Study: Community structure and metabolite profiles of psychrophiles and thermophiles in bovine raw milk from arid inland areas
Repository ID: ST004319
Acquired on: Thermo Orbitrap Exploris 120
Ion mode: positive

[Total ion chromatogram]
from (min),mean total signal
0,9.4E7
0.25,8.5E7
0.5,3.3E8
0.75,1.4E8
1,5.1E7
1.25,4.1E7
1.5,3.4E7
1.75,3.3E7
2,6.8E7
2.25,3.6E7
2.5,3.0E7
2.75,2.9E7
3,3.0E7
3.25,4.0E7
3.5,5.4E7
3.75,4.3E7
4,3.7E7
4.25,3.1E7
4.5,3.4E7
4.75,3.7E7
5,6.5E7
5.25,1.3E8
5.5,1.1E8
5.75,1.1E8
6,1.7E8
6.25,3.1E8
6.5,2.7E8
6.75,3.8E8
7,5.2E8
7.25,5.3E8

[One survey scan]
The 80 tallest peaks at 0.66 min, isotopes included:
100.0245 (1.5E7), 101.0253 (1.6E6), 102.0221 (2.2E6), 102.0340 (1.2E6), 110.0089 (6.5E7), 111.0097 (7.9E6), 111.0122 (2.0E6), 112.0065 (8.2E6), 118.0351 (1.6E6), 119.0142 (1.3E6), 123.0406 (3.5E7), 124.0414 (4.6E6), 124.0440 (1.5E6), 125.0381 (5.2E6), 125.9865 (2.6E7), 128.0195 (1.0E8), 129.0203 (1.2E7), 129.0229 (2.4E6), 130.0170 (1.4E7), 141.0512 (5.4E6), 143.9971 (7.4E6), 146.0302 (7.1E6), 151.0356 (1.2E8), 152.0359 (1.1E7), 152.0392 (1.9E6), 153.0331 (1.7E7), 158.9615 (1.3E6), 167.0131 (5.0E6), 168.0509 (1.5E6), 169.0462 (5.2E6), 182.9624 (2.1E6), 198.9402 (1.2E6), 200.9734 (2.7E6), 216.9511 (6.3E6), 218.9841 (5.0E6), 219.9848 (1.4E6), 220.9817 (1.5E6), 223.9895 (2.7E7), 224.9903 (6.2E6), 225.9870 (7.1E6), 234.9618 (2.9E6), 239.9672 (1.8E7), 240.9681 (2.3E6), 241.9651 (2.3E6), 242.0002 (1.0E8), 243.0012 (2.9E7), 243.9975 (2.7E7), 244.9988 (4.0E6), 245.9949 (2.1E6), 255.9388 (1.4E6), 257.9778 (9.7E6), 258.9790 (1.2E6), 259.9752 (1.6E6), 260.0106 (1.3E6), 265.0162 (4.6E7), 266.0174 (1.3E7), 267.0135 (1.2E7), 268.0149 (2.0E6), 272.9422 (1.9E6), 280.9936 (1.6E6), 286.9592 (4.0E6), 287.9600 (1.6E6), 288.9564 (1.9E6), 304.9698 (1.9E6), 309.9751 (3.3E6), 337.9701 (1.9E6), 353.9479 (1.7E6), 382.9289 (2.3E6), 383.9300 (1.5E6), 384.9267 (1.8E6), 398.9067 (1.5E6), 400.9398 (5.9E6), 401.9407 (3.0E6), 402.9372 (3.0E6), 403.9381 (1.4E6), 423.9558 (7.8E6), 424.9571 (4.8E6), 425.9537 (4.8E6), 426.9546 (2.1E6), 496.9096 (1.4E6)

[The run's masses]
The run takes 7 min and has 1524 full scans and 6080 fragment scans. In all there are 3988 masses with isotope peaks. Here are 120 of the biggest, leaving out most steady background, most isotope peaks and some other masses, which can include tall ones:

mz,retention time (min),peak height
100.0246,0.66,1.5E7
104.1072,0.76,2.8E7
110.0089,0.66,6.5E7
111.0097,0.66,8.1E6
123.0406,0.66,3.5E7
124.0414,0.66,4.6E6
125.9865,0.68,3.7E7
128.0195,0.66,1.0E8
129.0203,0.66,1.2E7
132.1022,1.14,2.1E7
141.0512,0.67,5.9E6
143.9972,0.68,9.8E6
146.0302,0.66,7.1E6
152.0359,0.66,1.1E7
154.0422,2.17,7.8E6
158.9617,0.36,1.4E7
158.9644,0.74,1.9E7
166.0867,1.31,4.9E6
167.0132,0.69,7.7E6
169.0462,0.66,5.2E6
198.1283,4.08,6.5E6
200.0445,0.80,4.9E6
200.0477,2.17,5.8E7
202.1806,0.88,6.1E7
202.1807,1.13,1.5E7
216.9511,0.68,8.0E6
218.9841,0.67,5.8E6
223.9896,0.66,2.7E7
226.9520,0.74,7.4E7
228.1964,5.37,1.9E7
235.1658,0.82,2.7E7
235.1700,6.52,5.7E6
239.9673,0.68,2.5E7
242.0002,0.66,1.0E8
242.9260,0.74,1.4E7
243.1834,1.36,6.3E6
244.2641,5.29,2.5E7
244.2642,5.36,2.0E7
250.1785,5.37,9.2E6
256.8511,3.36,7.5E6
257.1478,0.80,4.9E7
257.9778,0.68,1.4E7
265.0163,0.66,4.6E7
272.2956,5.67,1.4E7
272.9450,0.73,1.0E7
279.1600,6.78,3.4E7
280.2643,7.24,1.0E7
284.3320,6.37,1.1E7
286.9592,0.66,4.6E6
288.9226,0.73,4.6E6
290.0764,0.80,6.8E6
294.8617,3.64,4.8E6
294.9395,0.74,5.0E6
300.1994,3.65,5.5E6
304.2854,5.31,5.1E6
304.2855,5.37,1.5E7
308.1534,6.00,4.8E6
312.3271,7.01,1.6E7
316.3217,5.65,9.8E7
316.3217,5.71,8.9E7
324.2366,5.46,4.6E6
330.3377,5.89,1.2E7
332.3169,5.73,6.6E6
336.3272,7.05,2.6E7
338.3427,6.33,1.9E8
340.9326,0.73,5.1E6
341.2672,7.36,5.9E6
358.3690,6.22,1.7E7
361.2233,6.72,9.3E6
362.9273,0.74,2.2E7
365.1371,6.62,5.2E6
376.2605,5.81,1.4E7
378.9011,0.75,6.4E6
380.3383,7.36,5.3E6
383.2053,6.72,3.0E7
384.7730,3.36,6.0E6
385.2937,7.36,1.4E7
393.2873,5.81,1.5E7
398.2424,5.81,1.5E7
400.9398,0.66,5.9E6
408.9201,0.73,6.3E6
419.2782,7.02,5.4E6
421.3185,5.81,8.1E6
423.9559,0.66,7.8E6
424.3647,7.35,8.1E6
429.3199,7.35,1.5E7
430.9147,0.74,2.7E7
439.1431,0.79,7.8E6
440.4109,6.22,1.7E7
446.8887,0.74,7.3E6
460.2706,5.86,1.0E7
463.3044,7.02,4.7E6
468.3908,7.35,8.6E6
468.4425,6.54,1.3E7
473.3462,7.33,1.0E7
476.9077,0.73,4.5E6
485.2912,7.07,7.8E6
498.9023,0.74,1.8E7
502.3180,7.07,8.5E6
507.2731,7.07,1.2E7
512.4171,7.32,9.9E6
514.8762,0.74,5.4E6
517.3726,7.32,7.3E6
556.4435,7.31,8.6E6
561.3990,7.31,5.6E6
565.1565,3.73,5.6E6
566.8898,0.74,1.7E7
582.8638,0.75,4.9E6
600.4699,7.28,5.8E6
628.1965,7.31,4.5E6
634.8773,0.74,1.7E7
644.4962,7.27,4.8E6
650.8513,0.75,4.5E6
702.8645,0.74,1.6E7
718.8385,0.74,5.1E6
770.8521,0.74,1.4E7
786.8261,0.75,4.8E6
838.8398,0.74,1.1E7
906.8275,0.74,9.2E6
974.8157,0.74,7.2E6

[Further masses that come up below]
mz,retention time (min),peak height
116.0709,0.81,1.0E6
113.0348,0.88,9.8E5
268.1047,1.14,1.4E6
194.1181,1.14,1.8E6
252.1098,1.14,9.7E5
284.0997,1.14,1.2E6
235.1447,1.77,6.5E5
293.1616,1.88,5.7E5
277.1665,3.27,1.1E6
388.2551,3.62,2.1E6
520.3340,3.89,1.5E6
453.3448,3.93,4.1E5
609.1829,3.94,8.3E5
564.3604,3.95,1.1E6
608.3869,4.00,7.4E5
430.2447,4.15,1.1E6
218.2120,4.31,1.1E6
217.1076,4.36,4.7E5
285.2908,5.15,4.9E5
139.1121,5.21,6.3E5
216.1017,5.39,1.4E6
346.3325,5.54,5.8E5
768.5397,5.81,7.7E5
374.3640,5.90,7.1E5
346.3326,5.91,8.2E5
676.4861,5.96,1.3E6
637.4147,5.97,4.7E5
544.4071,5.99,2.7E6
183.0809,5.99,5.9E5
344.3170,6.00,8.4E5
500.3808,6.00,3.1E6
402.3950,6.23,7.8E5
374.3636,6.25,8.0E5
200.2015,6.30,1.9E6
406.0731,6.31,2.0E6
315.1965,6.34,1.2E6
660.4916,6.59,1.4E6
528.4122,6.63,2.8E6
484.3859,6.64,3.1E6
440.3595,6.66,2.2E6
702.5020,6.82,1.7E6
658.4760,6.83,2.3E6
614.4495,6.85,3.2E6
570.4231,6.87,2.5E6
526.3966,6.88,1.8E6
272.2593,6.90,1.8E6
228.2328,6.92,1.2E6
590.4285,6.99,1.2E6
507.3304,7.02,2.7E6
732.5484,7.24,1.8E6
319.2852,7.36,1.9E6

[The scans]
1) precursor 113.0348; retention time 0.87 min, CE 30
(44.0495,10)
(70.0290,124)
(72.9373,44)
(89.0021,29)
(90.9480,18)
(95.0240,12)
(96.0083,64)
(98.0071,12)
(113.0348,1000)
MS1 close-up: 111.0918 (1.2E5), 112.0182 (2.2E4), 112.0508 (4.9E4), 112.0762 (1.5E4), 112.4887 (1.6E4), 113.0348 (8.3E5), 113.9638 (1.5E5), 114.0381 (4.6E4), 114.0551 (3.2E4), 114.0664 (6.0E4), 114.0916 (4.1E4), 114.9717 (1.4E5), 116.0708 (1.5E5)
[M+H]+ of C4H4N2O2, probably Uracil, O=c1cc[nH]c(=O)[nH]1. (p = 0.75).
Structure candidates for C4H4N2O2 [M+H]+, most likely first: Uracil, O=c1cc[nH]c(=O)[nH]1, p=0.75; other, p=0.25
Assigned peaks: m/z 70.0290 C3H4NO+ loss of HNCO; m/z 95.0240 C4H3N2O+ loss of H2O; m/z 96.0083 C4H2NO2+ loss of NH3; m/z 113.0348 precursor

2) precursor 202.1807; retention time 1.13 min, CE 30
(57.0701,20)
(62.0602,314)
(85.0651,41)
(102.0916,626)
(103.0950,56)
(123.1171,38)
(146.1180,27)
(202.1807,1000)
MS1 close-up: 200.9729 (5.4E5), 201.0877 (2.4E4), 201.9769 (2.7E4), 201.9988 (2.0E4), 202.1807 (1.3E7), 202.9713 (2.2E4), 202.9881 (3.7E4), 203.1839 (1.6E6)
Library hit: 4-Hydroxy-1-(2-hydroxyethyl)-2,2,6,6-tetramethylpiperidine; C11H23NO2; [M+H]+; CC1(C)CC(O)CC(C)(C)N1CCO. Regioisomers cannot be ruled out by MS2.
Assigned peaks: m/z 62.0602 C2H8NO+; m/z 85.0651 C5H9O+; m/z 102.0916 C5H12NO+; m/z 123.1171 C9H15+; m/z 146.1180 C7H16NO2+ loss of C4H8; m/z 202.1807 precursor

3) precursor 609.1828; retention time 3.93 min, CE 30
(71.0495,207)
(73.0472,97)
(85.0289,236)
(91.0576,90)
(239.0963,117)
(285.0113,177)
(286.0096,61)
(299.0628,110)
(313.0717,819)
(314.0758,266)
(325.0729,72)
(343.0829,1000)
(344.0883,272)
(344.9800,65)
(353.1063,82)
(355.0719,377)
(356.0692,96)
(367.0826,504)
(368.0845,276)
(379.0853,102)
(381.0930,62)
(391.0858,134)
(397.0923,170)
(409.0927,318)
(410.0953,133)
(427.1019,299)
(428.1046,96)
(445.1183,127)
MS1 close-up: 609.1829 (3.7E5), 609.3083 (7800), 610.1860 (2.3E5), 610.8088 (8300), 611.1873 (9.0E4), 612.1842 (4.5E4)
Tentatively COc1cc(-c2cc(=O)c3c(O)c(C4OC(CO)C(O)C(O)C4OC4OC(C)C(O)C(O)C4O)c(O)cc3o2)ccc1O or a related isomer (C28H32O15, [M+H]+). (p = 0.52). Class: Flavonoids.
Structure candidates for C28H32O15 [M+H]+, most likely first: COc1cc(-c2cc(=O)c3c(O)c(C4OC(CO)C(O)C(O)C4OC4OC(C)C(O)C(O)C4O)c(O)cc3o2)ccc1O, p=0.08; COc1ccc(-c2cc(=O)c3c(O)c(C4OC(CO)C(O)C(O)C4OC4OC(C)C(O)C(O)C4O)c(O)cc3o2)cc1O (in silico), p=0.05; COc1cc2oc(-c3ccc(O)c(O)c3)cc(=O)c2c(O)c1C1OC(CO)C(O)C(O)C1OC1OC(C)C(O)C(O)C1O, p=0.03; other, p=0.84
Assigned peaks: m/z 71.0495 C4H7O+; m/z 85.0289 C4H5O2+; m/z 313.0717 C17H13O6+; m/z 343.0829 C18H15O7+; m/z 367.0826 C20H15O7+; m/z 397.0923 C21H17O8+

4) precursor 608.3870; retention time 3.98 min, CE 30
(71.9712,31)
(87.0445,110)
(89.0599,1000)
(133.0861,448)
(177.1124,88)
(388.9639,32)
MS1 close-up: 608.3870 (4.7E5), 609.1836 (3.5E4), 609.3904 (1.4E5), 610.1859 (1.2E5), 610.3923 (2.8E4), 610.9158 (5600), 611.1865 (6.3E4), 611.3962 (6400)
Best structure, with high confidence: HO-PEG13-OH, OCCOCCOCCOCCOCCOCCOCCOCCOCCOCCOCCOCCOCCO (C26H54O14, [M+NH4]+). (p = 0.97). Class: Organooxygen compounds.
Structure candidates for C26H54O14 [M+NH4]+, most likely first: HO-PEG13-OH, OCCOCCOCCOCCOCCOCCOCCOCCOCCOCCOCCOCCOCCO, p=0.97; other, p=0.03
Assigned peaks: m/z 87.0445 C4H7O2+; m/z 89.0599 C4H9O2+ from *CCOCCO; m/z 133.0861 C6H13O3+ from *CCOCCOCCO; m/z 177.1124 C8H17O4+ from *CCOCCOCCOCCO

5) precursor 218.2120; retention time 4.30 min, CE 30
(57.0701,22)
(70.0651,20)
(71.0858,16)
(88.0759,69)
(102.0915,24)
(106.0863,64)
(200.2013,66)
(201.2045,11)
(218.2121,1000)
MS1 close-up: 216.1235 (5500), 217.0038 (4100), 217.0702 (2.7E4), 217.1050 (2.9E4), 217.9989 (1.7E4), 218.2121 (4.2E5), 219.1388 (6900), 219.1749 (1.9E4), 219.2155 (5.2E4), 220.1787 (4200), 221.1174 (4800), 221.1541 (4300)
[M+H]+ of C12H27NO2; best candidate, uncertain: 2-[2-hydroxyethyl(octyl)amino]ethanol, CCCCCCCCN(CCO)CCO. (p = 0.59). Class: Organonitrogen compounds.
Structure candidates, most likely first: 2-[2-hydroxyethyl(octyl)amino]ethanol, CCCCCCCCN(CCO)CCO as [M+H]+, p=0.59; Dodecanoic acid, CCCCCCCCCCCC(=O)O as [M+NH4]+, p=0.07; other, p=0.34
Assigned peaks: m/z 57.0701 C4H9+; m/z 70.0651 C4H8N+; m/z 71.0858 C5H11+; m/z 88.0759 C4H10NO+; m/z 102.0915 C5H12NO+; m/z 106.0863 C4H12NO2+; m/z 200.2013 C12H26NO+ loss of H2O; m/z 218.2121 precursor

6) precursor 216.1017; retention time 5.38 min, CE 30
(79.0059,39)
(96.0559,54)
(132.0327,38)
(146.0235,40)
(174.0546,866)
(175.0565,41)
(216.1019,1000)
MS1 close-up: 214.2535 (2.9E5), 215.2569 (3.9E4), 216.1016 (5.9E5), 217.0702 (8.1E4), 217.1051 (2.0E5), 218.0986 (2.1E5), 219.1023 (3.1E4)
Atrazine, C8H14ClN5, [M+H]+, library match (level 2). SMILES CCNc1nc(Cl)nc(NC(C)C)n1. Compound class: Triazines.
Assigned peaks: m/z 96.0559 C4H6N3+; m/z 132.0327 C4H7ClN3+ loss of C4H8N2; m/z 174.0546 C5H9ClN5+ loss of C3H6; m/z 216.1019 precursor

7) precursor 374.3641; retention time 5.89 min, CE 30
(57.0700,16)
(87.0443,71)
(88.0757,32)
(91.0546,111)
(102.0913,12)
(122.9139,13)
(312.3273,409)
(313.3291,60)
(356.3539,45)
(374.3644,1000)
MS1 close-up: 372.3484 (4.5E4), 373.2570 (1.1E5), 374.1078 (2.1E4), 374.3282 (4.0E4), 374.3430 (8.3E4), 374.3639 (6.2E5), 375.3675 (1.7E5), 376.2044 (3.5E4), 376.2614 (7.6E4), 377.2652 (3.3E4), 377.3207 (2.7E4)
Tentatively 2-[hexadecyl-[2-(2-hydroxyethoxy)ethyl]amino]ethanol, CCCCCCCCCCCCCCCCN(CCO)CCOCCO or a related isomer (C22H47NO3, [M+H]+). (p = 0.68). Class: Organonitrogen compounds.
Assigned peaks: m/z 57.0700 C4H9+; m/z 87.0443 C4H7O2+; m/z 88.0757 C4H10NO+; m/z 91.0546 C7H7+; m/z 312.3273 C20H42NO+ loss of C2H6O2; m/z 356.3539 C22H46NO2+ loss of H2O; m/z 374.3644 precursor

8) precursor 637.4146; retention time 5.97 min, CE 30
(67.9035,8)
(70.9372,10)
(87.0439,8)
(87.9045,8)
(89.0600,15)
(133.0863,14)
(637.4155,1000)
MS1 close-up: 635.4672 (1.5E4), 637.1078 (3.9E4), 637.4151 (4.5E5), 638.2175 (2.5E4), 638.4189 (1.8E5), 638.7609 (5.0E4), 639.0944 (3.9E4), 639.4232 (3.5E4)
Tentatively CCCCCCCCOCCOCCOCCOCCOCCOCCOCCOCCOCCOCCOCCO or a related isomer (C30H62O12, [M+Na]+). (p = 0.52). Class: Organooxygen compounds. Another ion of the same compound would help confirm this.
Assigned peaks: m/z 87.0439 C4H7O2+; m/z 89.0600 C4H9O2+; m/z 133.0863 C6H13O3+; m/z 637.4155 precursor

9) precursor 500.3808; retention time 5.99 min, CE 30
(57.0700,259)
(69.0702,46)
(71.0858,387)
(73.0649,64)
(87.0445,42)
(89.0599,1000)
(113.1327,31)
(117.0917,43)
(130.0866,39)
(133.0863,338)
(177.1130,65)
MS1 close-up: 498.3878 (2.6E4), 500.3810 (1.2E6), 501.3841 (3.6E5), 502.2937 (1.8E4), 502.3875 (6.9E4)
[M+NH4]+ of C24H50O9; best candidate, uncertain: CCCCCCCCOCCOCCOCCOCCOCCOCCOCCOCCO. (p = 0.65). Class: Organooxygen compounds.
Structure candidates for C24H50O9 [M+NH4]+, most likely first: CCCCCCCCOCCOCCOCCOCCOCCOCCOCCOCCO, p=0.65; other, p=0.35
Assigned peaks: m/z 57.0700 C4H9+; m/z 69.0702 C5H9+; m/z 71.0858 C5H11+; m/z 73.0649 C4H9O+; m/z 87.0445 C4H7O2+; m/z 89.0599 C4H9O2+; m/z 117.0917 C6H13O2+; m/z 133.0863 C6H13O3+; m/z 177.1130 C8H17O4+

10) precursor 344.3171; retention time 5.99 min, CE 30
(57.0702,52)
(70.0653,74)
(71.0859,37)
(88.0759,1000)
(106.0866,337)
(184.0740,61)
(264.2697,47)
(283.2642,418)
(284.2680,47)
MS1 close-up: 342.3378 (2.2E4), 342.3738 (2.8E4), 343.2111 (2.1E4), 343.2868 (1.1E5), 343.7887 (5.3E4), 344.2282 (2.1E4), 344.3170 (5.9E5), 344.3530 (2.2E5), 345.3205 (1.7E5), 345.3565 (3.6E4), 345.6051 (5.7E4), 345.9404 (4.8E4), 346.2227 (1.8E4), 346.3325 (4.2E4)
Tentatively N,N-bis(2-hydroxyethyl)hexadecanamide, CCCCCCCCCCCCCCCC(=O)N(CCO)CCO or a related isomer (C20H41NO3, [M+H]+). (p = 0.65). Class: Fatty Acyls.
Assigned peaks: m/z 57.0702 C4H9+; m/z 70.0653 C4H8N+; m/z 88.0759 C4H10NO+; m/z 106.0866 C4H12NO2+; m/z 264.2697 C18H34N+; m/z 283.2642 C18H35O2+ loss of C2H7NO

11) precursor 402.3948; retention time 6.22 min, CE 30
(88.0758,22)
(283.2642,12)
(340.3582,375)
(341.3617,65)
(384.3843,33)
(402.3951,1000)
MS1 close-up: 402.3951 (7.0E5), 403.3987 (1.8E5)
Tentatively 2-[2-(2-hydroxyethoxy)ethyl-octadecylamino]ethanol, CCCCCCCCCCCCCCCCCCN(CCO)CCOCCO or a related isomer (C24H51NO3, [M+H]+). (p = 0.69). Class: Organonitrogen compounds.
Assigned peaks: m/z 88.0758 C4H10NO+; m/z 340.3582 C22H46NO+ loss of C2H6O2; m/z 384.3843 C24H50NO2+ loss of H2O; m/z 402.3951 precursor

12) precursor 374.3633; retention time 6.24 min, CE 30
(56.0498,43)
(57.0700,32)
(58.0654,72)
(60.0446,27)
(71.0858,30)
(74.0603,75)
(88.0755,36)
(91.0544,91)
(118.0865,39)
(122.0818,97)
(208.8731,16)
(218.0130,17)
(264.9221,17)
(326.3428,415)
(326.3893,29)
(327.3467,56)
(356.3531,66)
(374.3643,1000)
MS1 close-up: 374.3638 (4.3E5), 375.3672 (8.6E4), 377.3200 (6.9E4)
Tentatively N,N-bis(2-hydroxyethyl)octadecan-1-amine oxide, CCCCCCCCCCCCCCCCCC[N+]([O-])(CCO)CCO or a related isomer (C22H47NO3, [M+H]+). (p = 0.58). Class: Organonitrogen compounds.
Assigned peaks: m/z 56.0498 C3H6N+; m/z 57.0700 C4H9+; m/z 58.0654 C3H8N+; m/z 60.0446 C2H6NO+; m/z 71.0858 C5H11+; m/z 74.0603 C3H8NO+; m/z 88.0755 C4H10NO+; m/z 91.0544 C7H7+; m/z 118.0865 C5H12NO2+; m/z 122.0818 C4H12NO3+; m/z 326.3428 C21H44NO+ loss of CH4O2; m/z 356.3531 C22H46NO2+ loss of H2O; m/z 374.3643 precursor

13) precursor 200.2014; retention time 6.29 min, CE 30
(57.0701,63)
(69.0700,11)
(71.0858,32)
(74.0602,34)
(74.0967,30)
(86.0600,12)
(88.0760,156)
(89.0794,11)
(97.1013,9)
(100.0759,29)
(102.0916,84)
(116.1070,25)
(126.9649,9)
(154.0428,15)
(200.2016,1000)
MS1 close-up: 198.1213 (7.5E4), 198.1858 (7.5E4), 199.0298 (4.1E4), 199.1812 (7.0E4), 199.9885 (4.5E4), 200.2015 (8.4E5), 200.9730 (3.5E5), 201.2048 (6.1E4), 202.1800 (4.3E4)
Likely Dodecanamide, CCCCCCCCCCCC(N)=O or a close isomer (C12H25NO, [M+H]+). (p = 0.75). Class: Fatty Acyls.
Assigned peaks: m/z 57.0701 C4H9+; m/z 69.0700 C5H9+; m/z 71.0858 C5H11+; m/z 74.0602 C3H8NO+; m/z 74.0967 C4H12N+; m/z 86.0600 C4H8NO+; m/z 88.0760 C4H10NO+; m/z 97.1013 C7H13+; m/z 100.0759 C5H10NO+; m/z 102.0916 C5H12NO+ loss of C7H14; m/z 116.1070 C6H14NO+ loss of C6H12; m/z 200.2016 precursor

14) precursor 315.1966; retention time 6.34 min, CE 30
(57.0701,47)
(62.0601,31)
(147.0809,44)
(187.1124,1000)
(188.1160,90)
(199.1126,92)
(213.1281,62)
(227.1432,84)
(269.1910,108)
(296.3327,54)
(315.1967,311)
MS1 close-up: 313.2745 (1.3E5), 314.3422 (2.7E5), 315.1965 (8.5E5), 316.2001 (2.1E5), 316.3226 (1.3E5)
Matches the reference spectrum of 1,4a-dimethyl-9-oxo-7-propan-2-yl-3,4,10,10a-tetrahydro-2H-phenanthrene-1-carboxylic acid. Formula C20H26O3, ion [M+H]+, structure CC(C)c1ccc2c(c1)C(=O)CC1C(C)(C(=O)O)CCCC21C. Compound class: Lipids and lipid-like molecules > Prenol lipids.
Assigned peaks: m/z 147.0809 C10H11O+; m/z 187.1124 C13H15O+; m/z 199.1126 C14H15O+; m/z 213.1281 C15H17O+; m/z 227.1432 C16H19O+ loss of C4H8O2; m/z 269.1910 C19H25O+ loss of CH2O2; m/z 315.1967 precursor

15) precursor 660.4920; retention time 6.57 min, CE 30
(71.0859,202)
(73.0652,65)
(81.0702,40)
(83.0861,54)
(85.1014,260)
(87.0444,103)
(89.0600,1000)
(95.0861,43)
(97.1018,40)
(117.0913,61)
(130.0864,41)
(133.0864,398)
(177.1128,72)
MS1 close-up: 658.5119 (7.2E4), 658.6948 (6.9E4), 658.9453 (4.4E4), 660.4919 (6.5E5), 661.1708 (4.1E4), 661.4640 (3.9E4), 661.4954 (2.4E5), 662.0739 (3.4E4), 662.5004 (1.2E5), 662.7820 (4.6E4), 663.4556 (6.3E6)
Tentatively CCCCCCCCCCOCCOCCOCCOCCOCCOCCOCCOCCOCCOCCOCCO or a related isomer (C32H66O12, [M+NH4]+). (p = 0.60). Class: Organooxygen compounds.
Assigned peaks: m/z 71.0859 C5H11+; m/z 73.0652 C4H9O+; m/z 81.0702 C6H9+; m/z 83.0861 C6H11+; m/z 85.1014 C6H13+; m/z 87.0444 C4H7O2+; m/z 89.0600 C4H9O2+; m/z 95.0861 C7H11+; m/z 97.1018 C7H13+; m/z 117.0913 C6H13O2+; m/z 133.0864 C6H13O3+; m/z 177.1128 C8H17O4+

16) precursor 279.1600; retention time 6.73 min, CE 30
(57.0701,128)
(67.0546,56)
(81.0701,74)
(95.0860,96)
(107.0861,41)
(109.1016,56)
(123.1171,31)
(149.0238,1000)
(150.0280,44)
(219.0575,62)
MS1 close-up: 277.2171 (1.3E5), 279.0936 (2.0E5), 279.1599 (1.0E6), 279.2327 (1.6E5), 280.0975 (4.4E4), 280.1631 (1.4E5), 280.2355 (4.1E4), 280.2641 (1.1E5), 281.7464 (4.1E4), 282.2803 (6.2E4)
C16H22O4, [M+H]+: Dibutyl phthalate or an isomer (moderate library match). C(=O)(OCCCC)c1ccccc1C(=O)OCCCC Could also be Diisobutyl phthalate (CC(C)COC(=O)c1ccccc1C(=O)OCC(C)C). Belongs to Benzene and substituted derivatives.
Assigned peaks: m/z 57.0701 C4H9+; m/z 67.0546 C5H7+; m/z 81.0701 C6H9+; m/z 95.0860 C7H11+; m/z 109.1016 C8H13+; m/z 123.1171 C9H15+; m/z 149.0238 C8H5O3+

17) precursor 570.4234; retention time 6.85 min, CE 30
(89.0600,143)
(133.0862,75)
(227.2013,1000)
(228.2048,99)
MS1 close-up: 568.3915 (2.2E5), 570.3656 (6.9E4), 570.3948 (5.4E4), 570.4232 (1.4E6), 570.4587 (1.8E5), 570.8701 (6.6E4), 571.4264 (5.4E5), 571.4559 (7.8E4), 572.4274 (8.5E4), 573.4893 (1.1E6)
Likely CCCCCCCCCCCC(=O)OCCOCCOCCOCCOCCOCCOCCOCCO or a close isomer (C28H56O10, [M+NH4]+). (p = 0.76). Class: Fatty Acyls.
Assigned peaks: m/z 89.0600 C4H9O2+; m/z 133.0862 C6H13O3+; m/z 227.2013 C14H27O2+

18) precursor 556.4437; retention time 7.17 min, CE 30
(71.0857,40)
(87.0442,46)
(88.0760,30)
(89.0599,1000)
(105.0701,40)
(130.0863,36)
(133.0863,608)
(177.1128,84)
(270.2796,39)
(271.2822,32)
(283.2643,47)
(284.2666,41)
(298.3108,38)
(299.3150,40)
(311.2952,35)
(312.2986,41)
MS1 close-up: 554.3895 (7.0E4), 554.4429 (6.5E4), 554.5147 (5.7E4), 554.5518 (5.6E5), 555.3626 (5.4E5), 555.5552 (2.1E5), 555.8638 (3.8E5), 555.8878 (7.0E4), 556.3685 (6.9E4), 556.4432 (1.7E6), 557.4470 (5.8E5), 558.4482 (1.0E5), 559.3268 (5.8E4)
Likely Octaethylene glycol monododecyl ether, CCCCCCCCCCCCOCCOCCOCCOCCOCCOCCOCCOCCO or a close isomer (C28H58O9, [M+NH4]+). (p = 0.74). Class: Organooxygen compounds.
Assigned peaks: m/z 87.0442 C4H7O2+; m/z 89.0599 C4H9O2+; m/z 133.0863 C6H13O3+; m/z 177.1128 C8H17O4+; m/z 283.2643 C18H35O2+

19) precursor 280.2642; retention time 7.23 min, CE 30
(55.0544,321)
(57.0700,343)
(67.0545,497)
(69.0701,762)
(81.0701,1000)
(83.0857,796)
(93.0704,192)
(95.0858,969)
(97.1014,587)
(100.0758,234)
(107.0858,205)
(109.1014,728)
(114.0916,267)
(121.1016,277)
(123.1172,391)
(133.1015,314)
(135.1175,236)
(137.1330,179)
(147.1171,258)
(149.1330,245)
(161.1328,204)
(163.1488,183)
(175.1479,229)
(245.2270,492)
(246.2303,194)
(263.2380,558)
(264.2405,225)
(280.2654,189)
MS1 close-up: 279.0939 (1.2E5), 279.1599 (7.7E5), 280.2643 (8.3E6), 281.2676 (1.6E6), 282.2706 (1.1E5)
A weak lead: FA 18:2 amide, C18H33NO, [M+H]+. (p = 0.66).
Assigned peaks: m/z 55.0544 C4H7+; m/z 57.0700 C4H9+; m/z 67.0545 C5H7+; m/z 69.0701 C5H9+; m/z 81.0701 C6H9+; m/z 83.0857 C6H11+; m/z 93.0704 C7H9+; m/z 95.0858 C7H11+; m/z 97.1014 C7H13+; m/z 100.0758 C5H10NO+; m/z 107.0858 C8H11+; m/z 109.1014 C8H13+; m/z 114.0916 C6H12NO+; m/z 121.1016 C9H13+; m/z 123.1172 C9H15+; m/z 133.1015 C10H13+; m/z 135.1175 C10H15+; m/z 137.1330 C10H17+; m/z 147.1171 C11H15+; m/z 149.1330 C11H17+; m/z 163.1488 C12H19+; m/z 245.2270 C18H29+ loss of H2O + NH3; m/z 263.2380 C18H31O+ loss of NH3; m/z 280.2654 precursor

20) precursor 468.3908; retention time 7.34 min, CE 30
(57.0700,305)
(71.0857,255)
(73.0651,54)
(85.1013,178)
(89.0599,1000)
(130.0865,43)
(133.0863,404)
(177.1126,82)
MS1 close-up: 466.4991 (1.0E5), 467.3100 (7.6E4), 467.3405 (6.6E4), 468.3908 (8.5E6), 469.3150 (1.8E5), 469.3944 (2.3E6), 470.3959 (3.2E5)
Tentatively Hexaethylene glycol monododecyl ether, CCCCCCCCCCCCOCCOCCOCCOCCOCCOCCO or a related isomer (C24H50O7, [M+NH4]+). (p = 0.56). Class: Organooxygen compounds.
Assigned peaks: m/z 57.0700 C4H9+; m/z 71.0857 C5H11+; m/z 73.0651 C4H9O+; m/z 85.1013 C6H13+

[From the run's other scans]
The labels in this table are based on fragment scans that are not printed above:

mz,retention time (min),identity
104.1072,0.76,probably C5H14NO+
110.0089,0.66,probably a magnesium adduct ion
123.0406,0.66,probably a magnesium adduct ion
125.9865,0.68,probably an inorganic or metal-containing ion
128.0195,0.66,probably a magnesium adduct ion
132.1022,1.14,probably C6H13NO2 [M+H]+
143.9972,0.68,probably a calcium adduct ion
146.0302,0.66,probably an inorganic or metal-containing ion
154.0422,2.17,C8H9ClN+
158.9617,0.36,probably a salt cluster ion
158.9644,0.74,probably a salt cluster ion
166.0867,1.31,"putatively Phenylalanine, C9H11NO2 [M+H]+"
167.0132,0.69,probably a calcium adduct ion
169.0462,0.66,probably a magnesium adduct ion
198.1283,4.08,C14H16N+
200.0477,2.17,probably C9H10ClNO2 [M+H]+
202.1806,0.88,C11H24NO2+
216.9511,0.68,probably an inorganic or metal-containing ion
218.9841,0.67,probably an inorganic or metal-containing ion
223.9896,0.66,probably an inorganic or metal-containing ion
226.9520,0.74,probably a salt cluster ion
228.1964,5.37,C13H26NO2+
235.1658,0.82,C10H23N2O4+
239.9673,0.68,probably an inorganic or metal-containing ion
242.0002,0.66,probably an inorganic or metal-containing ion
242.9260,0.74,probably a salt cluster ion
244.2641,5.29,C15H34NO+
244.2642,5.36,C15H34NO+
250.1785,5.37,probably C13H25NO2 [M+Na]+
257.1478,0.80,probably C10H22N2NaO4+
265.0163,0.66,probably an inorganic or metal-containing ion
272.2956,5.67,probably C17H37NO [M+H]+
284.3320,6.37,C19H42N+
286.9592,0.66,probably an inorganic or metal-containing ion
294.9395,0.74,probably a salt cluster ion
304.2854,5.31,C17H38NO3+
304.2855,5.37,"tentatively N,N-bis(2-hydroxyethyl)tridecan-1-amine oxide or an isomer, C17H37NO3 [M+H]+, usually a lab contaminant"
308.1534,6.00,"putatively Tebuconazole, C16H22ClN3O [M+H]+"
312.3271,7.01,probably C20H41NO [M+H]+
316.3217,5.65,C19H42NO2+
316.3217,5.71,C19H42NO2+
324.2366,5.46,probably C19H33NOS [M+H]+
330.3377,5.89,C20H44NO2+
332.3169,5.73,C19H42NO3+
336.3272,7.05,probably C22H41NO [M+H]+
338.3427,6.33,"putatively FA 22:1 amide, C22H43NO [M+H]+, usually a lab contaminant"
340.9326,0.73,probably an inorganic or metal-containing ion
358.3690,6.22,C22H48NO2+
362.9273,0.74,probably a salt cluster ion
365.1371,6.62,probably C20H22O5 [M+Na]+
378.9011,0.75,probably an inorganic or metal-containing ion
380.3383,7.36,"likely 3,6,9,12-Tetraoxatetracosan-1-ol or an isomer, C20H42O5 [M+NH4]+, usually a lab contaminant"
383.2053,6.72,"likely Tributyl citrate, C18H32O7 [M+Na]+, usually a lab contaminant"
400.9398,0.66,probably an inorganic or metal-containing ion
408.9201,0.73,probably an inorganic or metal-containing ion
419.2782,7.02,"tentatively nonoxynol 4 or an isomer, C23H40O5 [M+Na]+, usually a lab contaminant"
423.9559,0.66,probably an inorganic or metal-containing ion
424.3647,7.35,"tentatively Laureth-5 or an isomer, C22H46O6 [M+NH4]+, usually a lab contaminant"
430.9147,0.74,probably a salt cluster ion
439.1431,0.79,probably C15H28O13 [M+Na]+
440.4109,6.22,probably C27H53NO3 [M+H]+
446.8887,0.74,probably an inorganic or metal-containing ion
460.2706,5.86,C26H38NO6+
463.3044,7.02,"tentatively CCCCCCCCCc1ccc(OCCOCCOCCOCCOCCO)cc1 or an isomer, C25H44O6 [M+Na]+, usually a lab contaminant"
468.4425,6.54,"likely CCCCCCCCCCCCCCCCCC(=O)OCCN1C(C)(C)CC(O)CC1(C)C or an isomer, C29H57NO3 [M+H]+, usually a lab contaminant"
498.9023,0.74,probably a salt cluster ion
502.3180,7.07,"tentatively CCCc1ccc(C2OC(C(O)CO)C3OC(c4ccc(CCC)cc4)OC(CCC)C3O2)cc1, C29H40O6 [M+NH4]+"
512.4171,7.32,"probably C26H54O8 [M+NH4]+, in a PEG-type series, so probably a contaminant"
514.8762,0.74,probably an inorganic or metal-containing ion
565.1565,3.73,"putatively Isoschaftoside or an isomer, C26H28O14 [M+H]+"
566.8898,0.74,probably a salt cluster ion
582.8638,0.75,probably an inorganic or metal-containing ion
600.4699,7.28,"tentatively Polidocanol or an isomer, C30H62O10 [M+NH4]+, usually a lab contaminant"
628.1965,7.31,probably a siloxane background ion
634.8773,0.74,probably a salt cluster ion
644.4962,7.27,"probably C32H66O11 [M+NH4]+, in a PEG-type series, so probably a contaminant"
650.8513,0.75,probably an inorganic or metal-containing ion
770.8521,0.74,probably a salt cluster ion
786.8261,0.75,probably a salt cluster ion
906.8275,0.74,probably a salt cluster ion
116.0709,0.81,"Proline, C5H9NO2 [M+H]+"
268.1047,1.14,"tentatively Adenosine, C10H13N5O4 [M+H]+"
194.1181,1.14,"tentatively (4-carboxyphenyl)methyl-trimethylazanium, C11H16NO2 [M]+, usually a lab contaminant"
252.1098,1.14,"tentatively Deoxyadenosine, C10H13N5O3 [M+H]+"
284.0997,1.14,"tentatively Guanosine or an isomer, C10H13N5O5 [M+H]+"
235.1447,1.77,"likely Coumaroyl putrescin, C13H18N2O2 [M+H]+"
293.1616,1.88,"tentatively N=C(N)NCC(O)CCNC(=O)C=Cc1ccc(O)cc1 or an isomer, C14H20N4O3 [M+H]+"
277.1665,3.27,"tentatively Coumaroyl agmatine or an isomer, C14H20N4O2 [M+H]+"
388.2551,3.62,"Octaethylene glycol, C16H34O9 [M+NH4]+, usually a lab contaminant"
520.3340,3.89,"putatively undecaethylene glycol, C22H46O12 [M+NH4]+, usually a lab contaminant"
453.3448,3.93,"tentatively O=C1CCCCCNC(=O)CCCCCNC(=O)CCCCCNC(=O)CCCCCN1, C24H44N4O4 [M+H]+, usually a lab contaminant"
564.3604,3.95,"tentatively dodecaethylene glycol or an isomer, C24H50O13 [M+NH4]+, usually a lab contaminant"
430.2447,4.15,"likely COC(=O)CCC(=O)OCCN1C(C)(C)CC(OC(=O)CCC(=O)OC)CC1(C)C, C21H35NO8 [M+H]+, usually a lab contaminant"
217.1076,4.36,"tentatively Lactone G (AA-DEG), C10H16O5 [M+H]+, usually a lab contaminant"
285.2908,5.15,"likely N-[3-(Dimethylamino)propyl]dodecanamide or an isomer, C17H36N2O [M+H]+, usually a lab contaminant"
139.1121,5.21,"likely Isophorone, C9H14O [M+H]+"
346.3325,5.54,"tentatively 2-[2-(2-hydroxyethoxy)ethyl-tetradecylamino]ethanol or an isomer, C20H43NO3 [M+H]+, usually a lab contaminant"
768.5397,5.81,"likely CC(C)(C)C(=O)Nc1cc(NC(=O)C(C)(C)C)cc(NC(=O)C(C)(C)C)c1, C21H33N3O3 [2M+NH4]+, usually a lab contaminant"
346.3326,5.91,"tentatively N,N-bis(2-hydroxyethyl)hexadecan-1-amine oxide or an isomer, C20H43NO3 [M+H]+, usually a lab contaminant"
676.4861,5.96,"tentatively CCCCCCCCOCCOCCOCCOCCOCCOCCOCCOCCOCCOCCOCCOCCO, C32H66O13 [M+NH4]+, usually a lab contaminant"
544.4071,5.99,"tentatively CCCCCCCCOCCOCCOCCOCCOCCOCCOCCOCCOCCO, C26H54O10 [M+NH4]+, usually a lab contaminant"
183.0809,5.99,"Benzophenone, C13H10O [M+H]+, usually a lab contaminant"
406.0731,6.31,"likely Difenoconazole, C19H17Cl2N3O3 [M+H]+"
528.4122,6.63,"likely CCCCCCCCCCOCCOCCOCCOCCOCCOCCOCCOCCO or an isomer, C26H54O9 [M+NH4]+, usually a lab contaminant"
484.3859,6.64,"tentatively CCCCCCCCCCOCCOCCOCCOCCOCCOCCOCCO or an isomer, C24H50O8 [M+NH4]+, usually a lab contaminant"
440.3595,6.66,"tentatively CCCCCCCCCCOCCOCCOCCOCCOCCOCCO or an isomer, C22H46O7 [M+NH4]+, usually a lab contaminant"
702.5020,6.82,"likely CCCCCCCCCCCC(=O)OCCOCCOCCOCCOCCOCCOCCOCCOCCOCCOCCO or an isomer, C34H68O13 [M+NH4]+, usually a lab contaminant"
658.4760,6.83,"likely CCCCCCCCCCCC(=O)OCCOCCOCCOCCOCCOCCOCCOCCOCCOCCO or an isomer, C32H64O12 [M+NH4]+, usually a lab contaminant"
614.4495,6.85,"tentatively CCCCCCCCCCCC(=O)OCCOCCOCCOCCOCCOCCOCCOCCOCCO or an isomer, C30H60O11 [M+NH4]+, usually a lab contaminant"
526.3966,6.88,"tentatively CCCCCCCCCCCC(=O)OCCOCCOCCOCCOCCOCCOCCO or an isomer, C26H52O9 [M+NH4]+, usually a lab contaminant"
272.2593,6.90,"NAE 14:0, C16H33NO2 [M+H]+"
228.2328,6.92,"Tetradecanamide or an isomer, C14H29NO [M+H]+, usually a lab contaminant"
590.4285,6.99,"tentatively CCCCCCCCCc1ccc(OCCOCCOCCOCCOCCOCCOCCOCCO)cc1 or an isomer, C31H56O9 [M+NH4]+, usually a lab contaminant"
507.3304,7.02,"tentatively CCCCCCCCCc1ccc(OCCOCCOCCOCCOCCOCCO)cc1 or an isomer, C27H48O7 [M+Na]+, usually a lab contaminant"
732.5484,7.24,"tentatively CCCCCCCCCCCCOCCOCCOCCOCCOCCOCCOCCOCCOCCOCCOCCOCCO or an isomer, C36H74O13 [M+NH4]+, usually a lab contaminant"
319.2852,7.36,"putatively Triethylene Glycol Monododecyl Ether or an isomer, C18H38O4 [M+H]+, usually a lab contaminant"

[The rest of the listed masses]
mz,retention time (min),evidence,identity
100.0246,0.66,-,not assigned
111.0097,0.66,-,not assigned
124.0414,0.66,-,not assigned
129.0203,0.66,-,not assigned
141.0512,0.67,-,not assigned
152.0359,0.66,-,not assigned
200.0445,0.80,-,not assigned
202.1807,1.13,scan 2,"putatively 4-Hydroxy-1-(2-hydroxyethyl)-2,2,6,6-tetramethylpiperidine, C11H23NO2 [M+H]+, usually a lab contaminant"
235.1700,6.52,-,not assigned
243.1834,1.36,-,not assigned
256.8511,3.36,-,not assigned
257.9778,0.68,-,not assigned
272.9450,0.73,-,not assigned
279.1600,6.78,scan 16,"tentatively Dibutyl phthalate or an isomer, C16H22O4 [M+H]+, usually a lab contaminant"
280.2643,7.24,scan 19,"tentatively FA 18:2 amide, C18H33NO [M+H]+"
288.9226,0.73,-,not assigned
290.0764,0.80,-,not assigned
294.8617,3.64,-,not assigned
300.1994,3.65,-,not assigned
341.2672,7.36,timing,"probably [M+Na]+ of the molecule that gives 319.2852 (putatively Triethylene Glycol Monododecyl Ether or an isomer), usually a lab contaminant"
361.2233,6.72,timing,"probably [M+H]+ of the molecule that gives 383.2053 (likely Tributyl citrate), usually a lab contaminant"
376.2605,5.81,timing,"probably [M+H]+ of the molecule that gives 768.5397 (C21H33N3O3), usually a lab contaminant"
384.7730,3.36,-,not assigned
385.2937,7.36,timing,"probably [M+Na]+ of the molecule that gives 380.3383 (likely 3,6,9,12-Tetraoxatetracosan-1-ol or an isomer), usually a lab contaminant"
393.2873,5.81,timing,"probably [M+NH4]+ of the molecule that gives 768.5397 (C21H33N3O3), usually a lab contaminant"
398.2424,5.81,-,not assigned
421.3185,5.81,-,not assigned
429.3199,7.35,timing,"probably [M+Na]+ of the molecule that gives 424.3647 (tentatively Laureth-5 or an isomer), usually a lab contaminant"
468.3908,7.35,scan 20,"tentatively Hexaethylene glycol monododecyl ether or an isomer, C24H50O7 [M+NH4]+, usually a lab contaminant"
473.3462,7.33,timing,"probably [M+Na]+ of the molecule that gives 468.3908 (tentatively Hexaethylene glycol monododecyl ether or an isomer), usually a lab contaminant"
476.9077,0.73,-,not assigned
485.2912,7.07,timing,probably [M+H]+ of the molecule that gives 502.3180 (C29H40O6)
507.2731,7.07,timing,probably [M+Na]+ of the molecule that gives 502.3180 (C29H40O6)
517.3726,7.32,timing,"probably [M+Na]+ of the molecule that gives 512.4171 (C26H54O8), in a PEG-type series, so probably a contaminant"
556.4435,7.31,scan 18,"likely Octaethylene glycol monododecyl ether or an isomer, C28H58O9 [M+NH4]+, usually a lab contaminant"
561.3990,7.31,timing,"probably [M+Na]+ of the molecule that gives 556.4435 (likely Octaethylene glycol monododecyl ether or an isomer), usually a lab contaminant"
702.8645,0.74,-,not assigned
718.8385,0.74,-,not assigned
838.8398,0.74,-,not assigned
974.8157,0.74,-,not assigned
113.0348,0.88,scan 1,"likely Uracil, C4H4N2O2 [M+H]+"
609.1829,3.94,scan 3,"tentatively COc1cc(-c2cc(=O)c3c(O)c(C4OC(CO)C(O)C(O)C4OC4OC(C)C(O)C(O)C4O)c(O)cc3o2)ccc1O or an isomer, C28H32O15 [M+H]+"
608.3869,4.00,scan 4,"HO-PEG13-OH, C26H54O14 [M+NH4]+, usually a lab contaminant"
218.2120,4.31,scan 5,"tentatively 2-[2-hydroxyethyl(octyl)amino]ethanol, C12H27NO2 [M+H]+, usually a lab contaminant"
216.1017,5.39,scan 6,"putatively Atrazine, C8H14ClN5 [M+H]+"
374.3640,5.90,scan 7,"tentatively 2-[hexadecyl-[2-(2-hydroxyethoxy)ethyl]amino]ethanol or an isomer, C22H47NO3 [M+H]+, usually a lab contaminant"
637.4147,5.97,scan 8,"tentatively CCCCCCCCOCCOCCOCCOCCOCCOCCOCCOCCOCCOCCOCCO or an isomer, C30H62O12 [M+Na]+, usually a lab contaminant"
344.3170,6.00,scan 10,"tentatively N,N-bis(2-hydroxyethyl)hexadecanamide or an isomer, C20H41NO3 [M+H]+, usually a lab contaminant"
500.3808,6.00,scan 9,"tentatively CCCCCCCCOCCOCCOCCOCCOCCOCCOCCOCCO, C24H50O9 [M+NH4]+, usually a lab contaminant"
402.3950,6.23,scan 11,"tentatively 2-[2-(2-hydroxyethoxy)ethyl-octadecylamino]ethanol or an isomer, C24H51NO3 [M+H]+, usually a lab contaminant"
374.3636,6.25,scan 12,"tentatively N,N-bis(2-hydroxyethyl)octadecan-1-amine oxide or an isomer, C22H47NO3 [M+H]+, usually a lab contaminant"
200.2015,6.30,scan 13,"likely Dodecanamide or an isomer, C12H25NO [M+H]+, usually a lab contaminant"
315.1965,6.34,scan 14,"putatively 1,4a-dimethyl-9-oxo-7-propan-2-yl-3,4,10,10a-tetrahydro-2H-phenanthrene-1-carboxylic acid, C20H26O3 [M+H]+"
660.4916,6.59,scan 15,"tentatively CCCCCCCCCCOCCOCCOCCOCCOCCOCCOCCOCCOCCOCCOCCO or an isomer, C32H66O12 [M+NH4]+, usually a lab contaminant"
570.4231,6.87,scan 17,"likely CCCCCCCCCCCC(=O)OCCOCCOCCOCCOCCOCCOCCOCCO or an isomer, C28H56O10 [M+NH4]+, usually a lab contaminant"

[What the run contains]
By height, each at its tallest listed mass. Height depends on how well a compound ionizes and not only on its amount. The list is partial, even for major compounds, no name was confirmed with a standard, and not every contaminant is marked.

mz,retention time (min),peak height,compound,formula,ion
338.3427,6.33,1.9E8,"putatively FA 22:1 amide, usually a lab contaminant",C22H43NO,[M+H]+
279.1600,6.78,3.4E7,"tentatively Dibutyl phthalate or an isomer, usually a lab contaminant",C16H22O4,[M+H]+
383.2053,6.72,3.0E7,"likely Tributyl citrate, usually a lab contaminant",C18H32O7,[M+Na]+
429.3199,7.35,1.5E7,"tentatively Laureth-5 or an isomer, usually a lab contaminant",C22H46O6,probably [M+Na]+
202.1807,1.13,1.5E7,"putatively 4-Hydroxy-1-(2-hydroxyethyl)-2,2,6,6-tetramethylpiperidine, usually a lab contaminant",C11H23NO2,[M+H]+
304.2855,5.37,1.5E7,"tentatively N,N-bis(2-hydroxyethyl)tridecan-1-amine oxide or an isomer, usually a lab contaminant",C17H37NO3,[M+H]+
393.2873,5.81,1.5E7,"likely CC(C)(C)C(=O)Nc1cc(NC(=O)C(C)(C)C)cc(NC(=O)C(C)(C)C)c1, usually a lab contaminant",C21H33N3O3,probably [M+NH4]+
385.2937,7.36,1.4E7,"likely 3,6,9,12-Tetraoxatetracosan-1-ol or an isomer, usually a lab contaminant",C20H42O5,probably [M+Na]+
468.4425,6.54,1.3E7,"likely CCCCCCCCCCCCCCCCCC(=O)OCCN1C(C)(C)CC(O)CC1(C)C or an isomer, usually a lab contaminant",C29H57NO3,[M+H]+
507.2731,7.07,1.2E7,tentatively CCCc1ccc(C2OC(C(O)CO)C3OC(c4ccc(CCC)cc4)OC(CCC)C3O2)cc1,C29H40O6,probably [M+Na]+
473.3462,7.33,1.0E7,"tentatively Hexaethylene glycol monododecyl ether or an isomer, usually a lab contaminant",C24H50O7,probably [M+Na]+
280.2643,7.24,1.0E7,tentatively FA 18:2 amide,C18H33NO,[M+H]+
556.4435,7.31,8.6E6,"likely Octaethylene glycol monododecyl ether or an isomer, usually a lab contaminant",C28H58O9,[M+NH4]+
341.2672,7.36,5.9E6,"putatively Triethylene Glycol Monododecyl Ether or an isomer, usually a lab contaminant",C18H38O4,probably [M+Na]+
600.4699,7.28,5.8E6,"tentatively Polidocanol or an isomer, usually a lab contaminant",C30H62O10,[M+NH4]+
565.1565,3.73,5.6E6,putatively Isoschaftoside or an isomer,C26H28O14,[M+H]+
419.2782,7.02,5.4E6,"tentatively nonoxynol 4 or an isomer, usually a lab contaminant",C23H40O5,[M+Na]+
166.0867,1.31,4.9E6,putatively Phenylalanine,C9H11NO2,[M+H]+
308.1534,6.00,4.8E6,putatively Tebuconazole,C16H22ClN3O,[M+H]+
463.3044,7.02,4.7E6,"tentatively CCCCCCCCCc1ccc(OCCOCCOCCOCCOCCO)cc1 or an isomer, usually a lab contaminant",C25H44O6,[M+Na]+
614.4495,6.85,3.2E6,"tentatively CCCCCCCCCCCC(=O)OCCOCCOCCOCCOCCOCCOCCOCCOCCO or an isomer, usually a lab contaminant",C30H60O11,[M+NH4]+
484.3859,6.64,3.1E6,"tentatively CCCCCCCCCCOCCOCCOCCOCCOCCOCCOCCO or an isomer, usually a lab contaminant",C24H50O8,[M+NH4]+
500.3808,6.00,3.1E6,"tentatively CCCCCCCCOCCOCCOCCOCCOCCOCCOCCOCCO, usually a lab contaminant",C24H50O9,[M+NH4]+
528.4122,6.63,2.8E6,"likely CCCCCCCCCCOCCOCCOCCOCCOCCOCCOCCOCCO or an isomer, usually a lab contaminant",C26H54O9,[M+NH4]+
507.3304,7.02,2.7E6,"tentatively CCCCCCCCCc1ccc(OCCOCCOCCOCCOCCOCCO)cc1 or an isomer, usually a lab contaminant",C27H48O7,[M+Na]+
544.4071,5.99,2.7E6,"tentatively CCCCCCCCOCCOCCOCCOCCOCCOCCOCCOCCOCCO, usually a lab contaminant",C26H54O10,[M+NH4]+
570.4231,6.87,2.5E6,"likely CCCCCCCCCCCC(=O)OCCOCCOCCOCCOCCOCCOCCOCCO or an isomer, usually a lab contaminant",C28H56O10,[M+NH4]+
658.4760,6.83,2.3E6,"likely CCCCCCCCCCCC(=O)OCCOCCOCCOCCOCCOCCOCCOCCOCCOCCO or an isomer, usually a lab contaminant",C32H64O12,[M+NH4]+
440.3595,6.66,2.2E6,"tentatively CCCCCCCCCCOCCOCCOCCOCCOCCOCCO or an isomer, usually a lab contaminant",C22H46O7,[M+NH4]+
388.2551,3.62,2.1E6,"Octaethylene glycol, usually a lab contaminant",C16H34O9,[M+NH4]+
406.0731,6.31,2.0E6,likely Difenoconazole,C19H17Cl2N3O3,[M+H]+
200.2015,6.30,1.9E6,"likely Dodecanamide or an isomer, usually a lab contaminant",C12H25NO,[M+H]+
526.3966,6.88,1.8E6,"tentatively CCCCCCCCCCCC(=O)OCCOCCOCCOCCOCCOCCOCCO or an isomer, usually a lab contaminant",C26H52O9,[M+NH4]+
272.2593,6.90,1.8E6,NAE 14:0,C16H33NO2,[M+H]+
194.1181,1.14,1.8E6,"tentatively (4-carboxyphenyl)methyl-trimethylazanium, usually a lab contaminant",C11H16NO2,[M]+
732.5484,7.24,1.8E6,"tentatively CCCCCCCCCCCCOCCOCCOCCOCCOCCOCCOCCOCCOCCOCCOCCOCCO or an isomer, usually a lab contaminant",C36H74O13,[M+NH4]+
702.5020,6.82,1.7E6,"likely CCCCCCCCCCCC(=O)OCCOCCOCCOCCOCCOCCOCCOCCOCCOCCOCCO or an isomer, usually a lab contaminant",C34H68O13,[M+NH4]+
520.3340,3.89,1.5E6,"putatively undecaethylene glycol, usually a lab contaminant",C22H46O12,[M+NH4]+
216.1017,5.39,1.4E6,putatively Atrazine,C8H14ClN5,[M+H]+
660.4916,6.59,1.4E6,"tentatively CCCCCCCCCCOCCOCCOCCOCCOCCOCCOCCOCCOCCOCCOCCO or an isomer, usually a lab contaminant",C32H66O12,[M+NH4]+
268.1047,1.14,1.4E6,tentatively Adenosine,C10H13N5O4,[M+H]+
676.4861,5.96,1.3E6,"tentatively CCCCCCCCOCCOCCOCCOCCOCCOCCOCCOCCOCCOCCOCCOCCO, usually a lab contaminant",C32H66O13,[M+NH4]+
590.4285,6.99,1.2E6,"tentatively CCCCCCCCCc1ccc(OCCOCCOCCOCCOCCOCCOCCOCCO)cc1 or an isomer, usually a lab contaminant",C31H56O9,[M+NH4]+
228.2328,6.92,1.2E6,"Tetradecanamide or an isomer, usually a lab contaminant",C14H29NO,[M+H]+
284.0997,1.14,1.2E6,tentatively Guanosine or an isomer,C10H13N5O5,[M+H]+
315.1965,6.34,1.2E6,"putatively 1,4a-dimethyl-9-oxo-7-propan-2-yl-3,4,10,10a-tetrahydro-2H-phenanthrene-1-carboxylic acid",C20H26O3,[M+H]+
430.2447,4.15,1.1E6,"likely COC(=O)CCC(=O)OCCN1C(C)(C)CC(OC(=O)CCC(=O)OC)CC1(C)C, usually a lab contaminant",C21H35NO8,[M+H]+
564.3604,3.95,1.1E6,"tentatively dodecaethylene glycol or an isomer, usually a lab contaminant",C24H50O13,[M+NH4]+
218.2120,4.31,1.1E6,"tentatively 2-[2-hydroxyethyl(octyl)amino]ethanol, usually a lab contaminant",C12H27NO2,[M+H]+
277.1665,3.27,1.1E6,tentatively Coumaroyl agmatine or an isomer,C14H20N4O2,[M+H]+
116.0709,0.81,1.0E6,Proline,C5H9NO2,[M+H]+
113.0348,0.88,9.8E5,likely Uracil,C4H4N2O2,[M+H]+
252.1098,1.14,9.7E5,tentatively Deoxyadenosine,C10H13N5O3,[M+H]+
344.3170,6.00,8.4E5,"tentatively N,N-bis(2-hydroxyethyl)hexadecanamide or an isomer, usually a lab contaminant",C20H41NO3,[M+H]+
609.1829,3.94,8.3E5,tentatively COc1cc(-c2cc(=O)c3c(O)c(C4OC(CO)C(O)C(O)C4OC4OC(C)C(O)C(O)C4O)c(O)cc3o2)ccc1O or an isomer,C28H32O15,[M+H]+
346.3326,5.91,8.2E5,"tentatively N,N-bis(2-hydroxyethyl)hexadecan-1-amine oxide or an isomer, usually a lab contaminant",C20H43NO3,[M+H]+
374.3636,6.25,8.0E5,"tentatively N,N-bis(2-hydroxyethyl)octadecan-1-amine oxide or an isomer, usually a lab contaminant",C22H47NO3,[M+H]+
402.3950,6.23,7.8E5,"tentatively 2-[2-(2-hydroxyethoxy)ethyl-octadecylamino]ethanol or an isomer, usually a lab contaminant",C24H51NO3,[M+H]+
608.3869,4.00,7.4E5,"HO-PEG13-OH, usually a lab contaminant",C26H54O14,[M+NH4]+
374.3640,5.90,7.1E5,"tentatively 2-[hexadecyl-[2-(2-hydroxyethoxy)ethyl]amino]ethanol or an isomer, usually a lab contaminant",C22H47NO3,[M+H]+
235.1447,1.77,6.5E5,likely Coumaroyl putrescin,C13H18N2O2,[M+H]+
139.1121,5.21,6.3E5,likely Isophorone,C9H14O,[M+H]+
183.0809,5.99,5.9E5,"Benzophenone, usually a lab contaminant",C13H10O,[M+H]+
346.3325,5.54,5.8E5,"tentatively 2-[2-(2-hydroxyethoxy)ethyl-tetradecylamino]ethanol or an isomer, usually a lab contaminant",C20H43NO3,[M+H]+
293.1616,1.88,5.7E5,tentatively N=C(N)NCC(O)CCNC(=O)C=Cc1ccc(O)cc1 or an isomer,C14H20N4O3,[M+H]+
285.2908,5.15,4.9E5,"likely N-[3-(Dimethylamino)propyl]dodecanamide or an isomer, usually a lab contaminant",C17H36N2O,[M+H]+
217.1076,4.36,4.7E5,"tentatively Lactone G (AA-DEG), usually a lab contaminant",C10H16O5,[M+H]+
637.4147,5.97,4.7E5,"tentatively CCCCCCCCOCCOCCOCCOCCOCCOCCOCCOCCOCCOCCOCCO or an isomer, usually a lab contaminant",C30H62O12,[M+Na]+
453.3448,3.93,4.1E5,"tentatively O=C1CCCCCNC(=O)CCCCCNC(=O)CCCCCNC(=O)CCCCCN1, usually a lab contaminant",C24H44N4O4,[M+H]+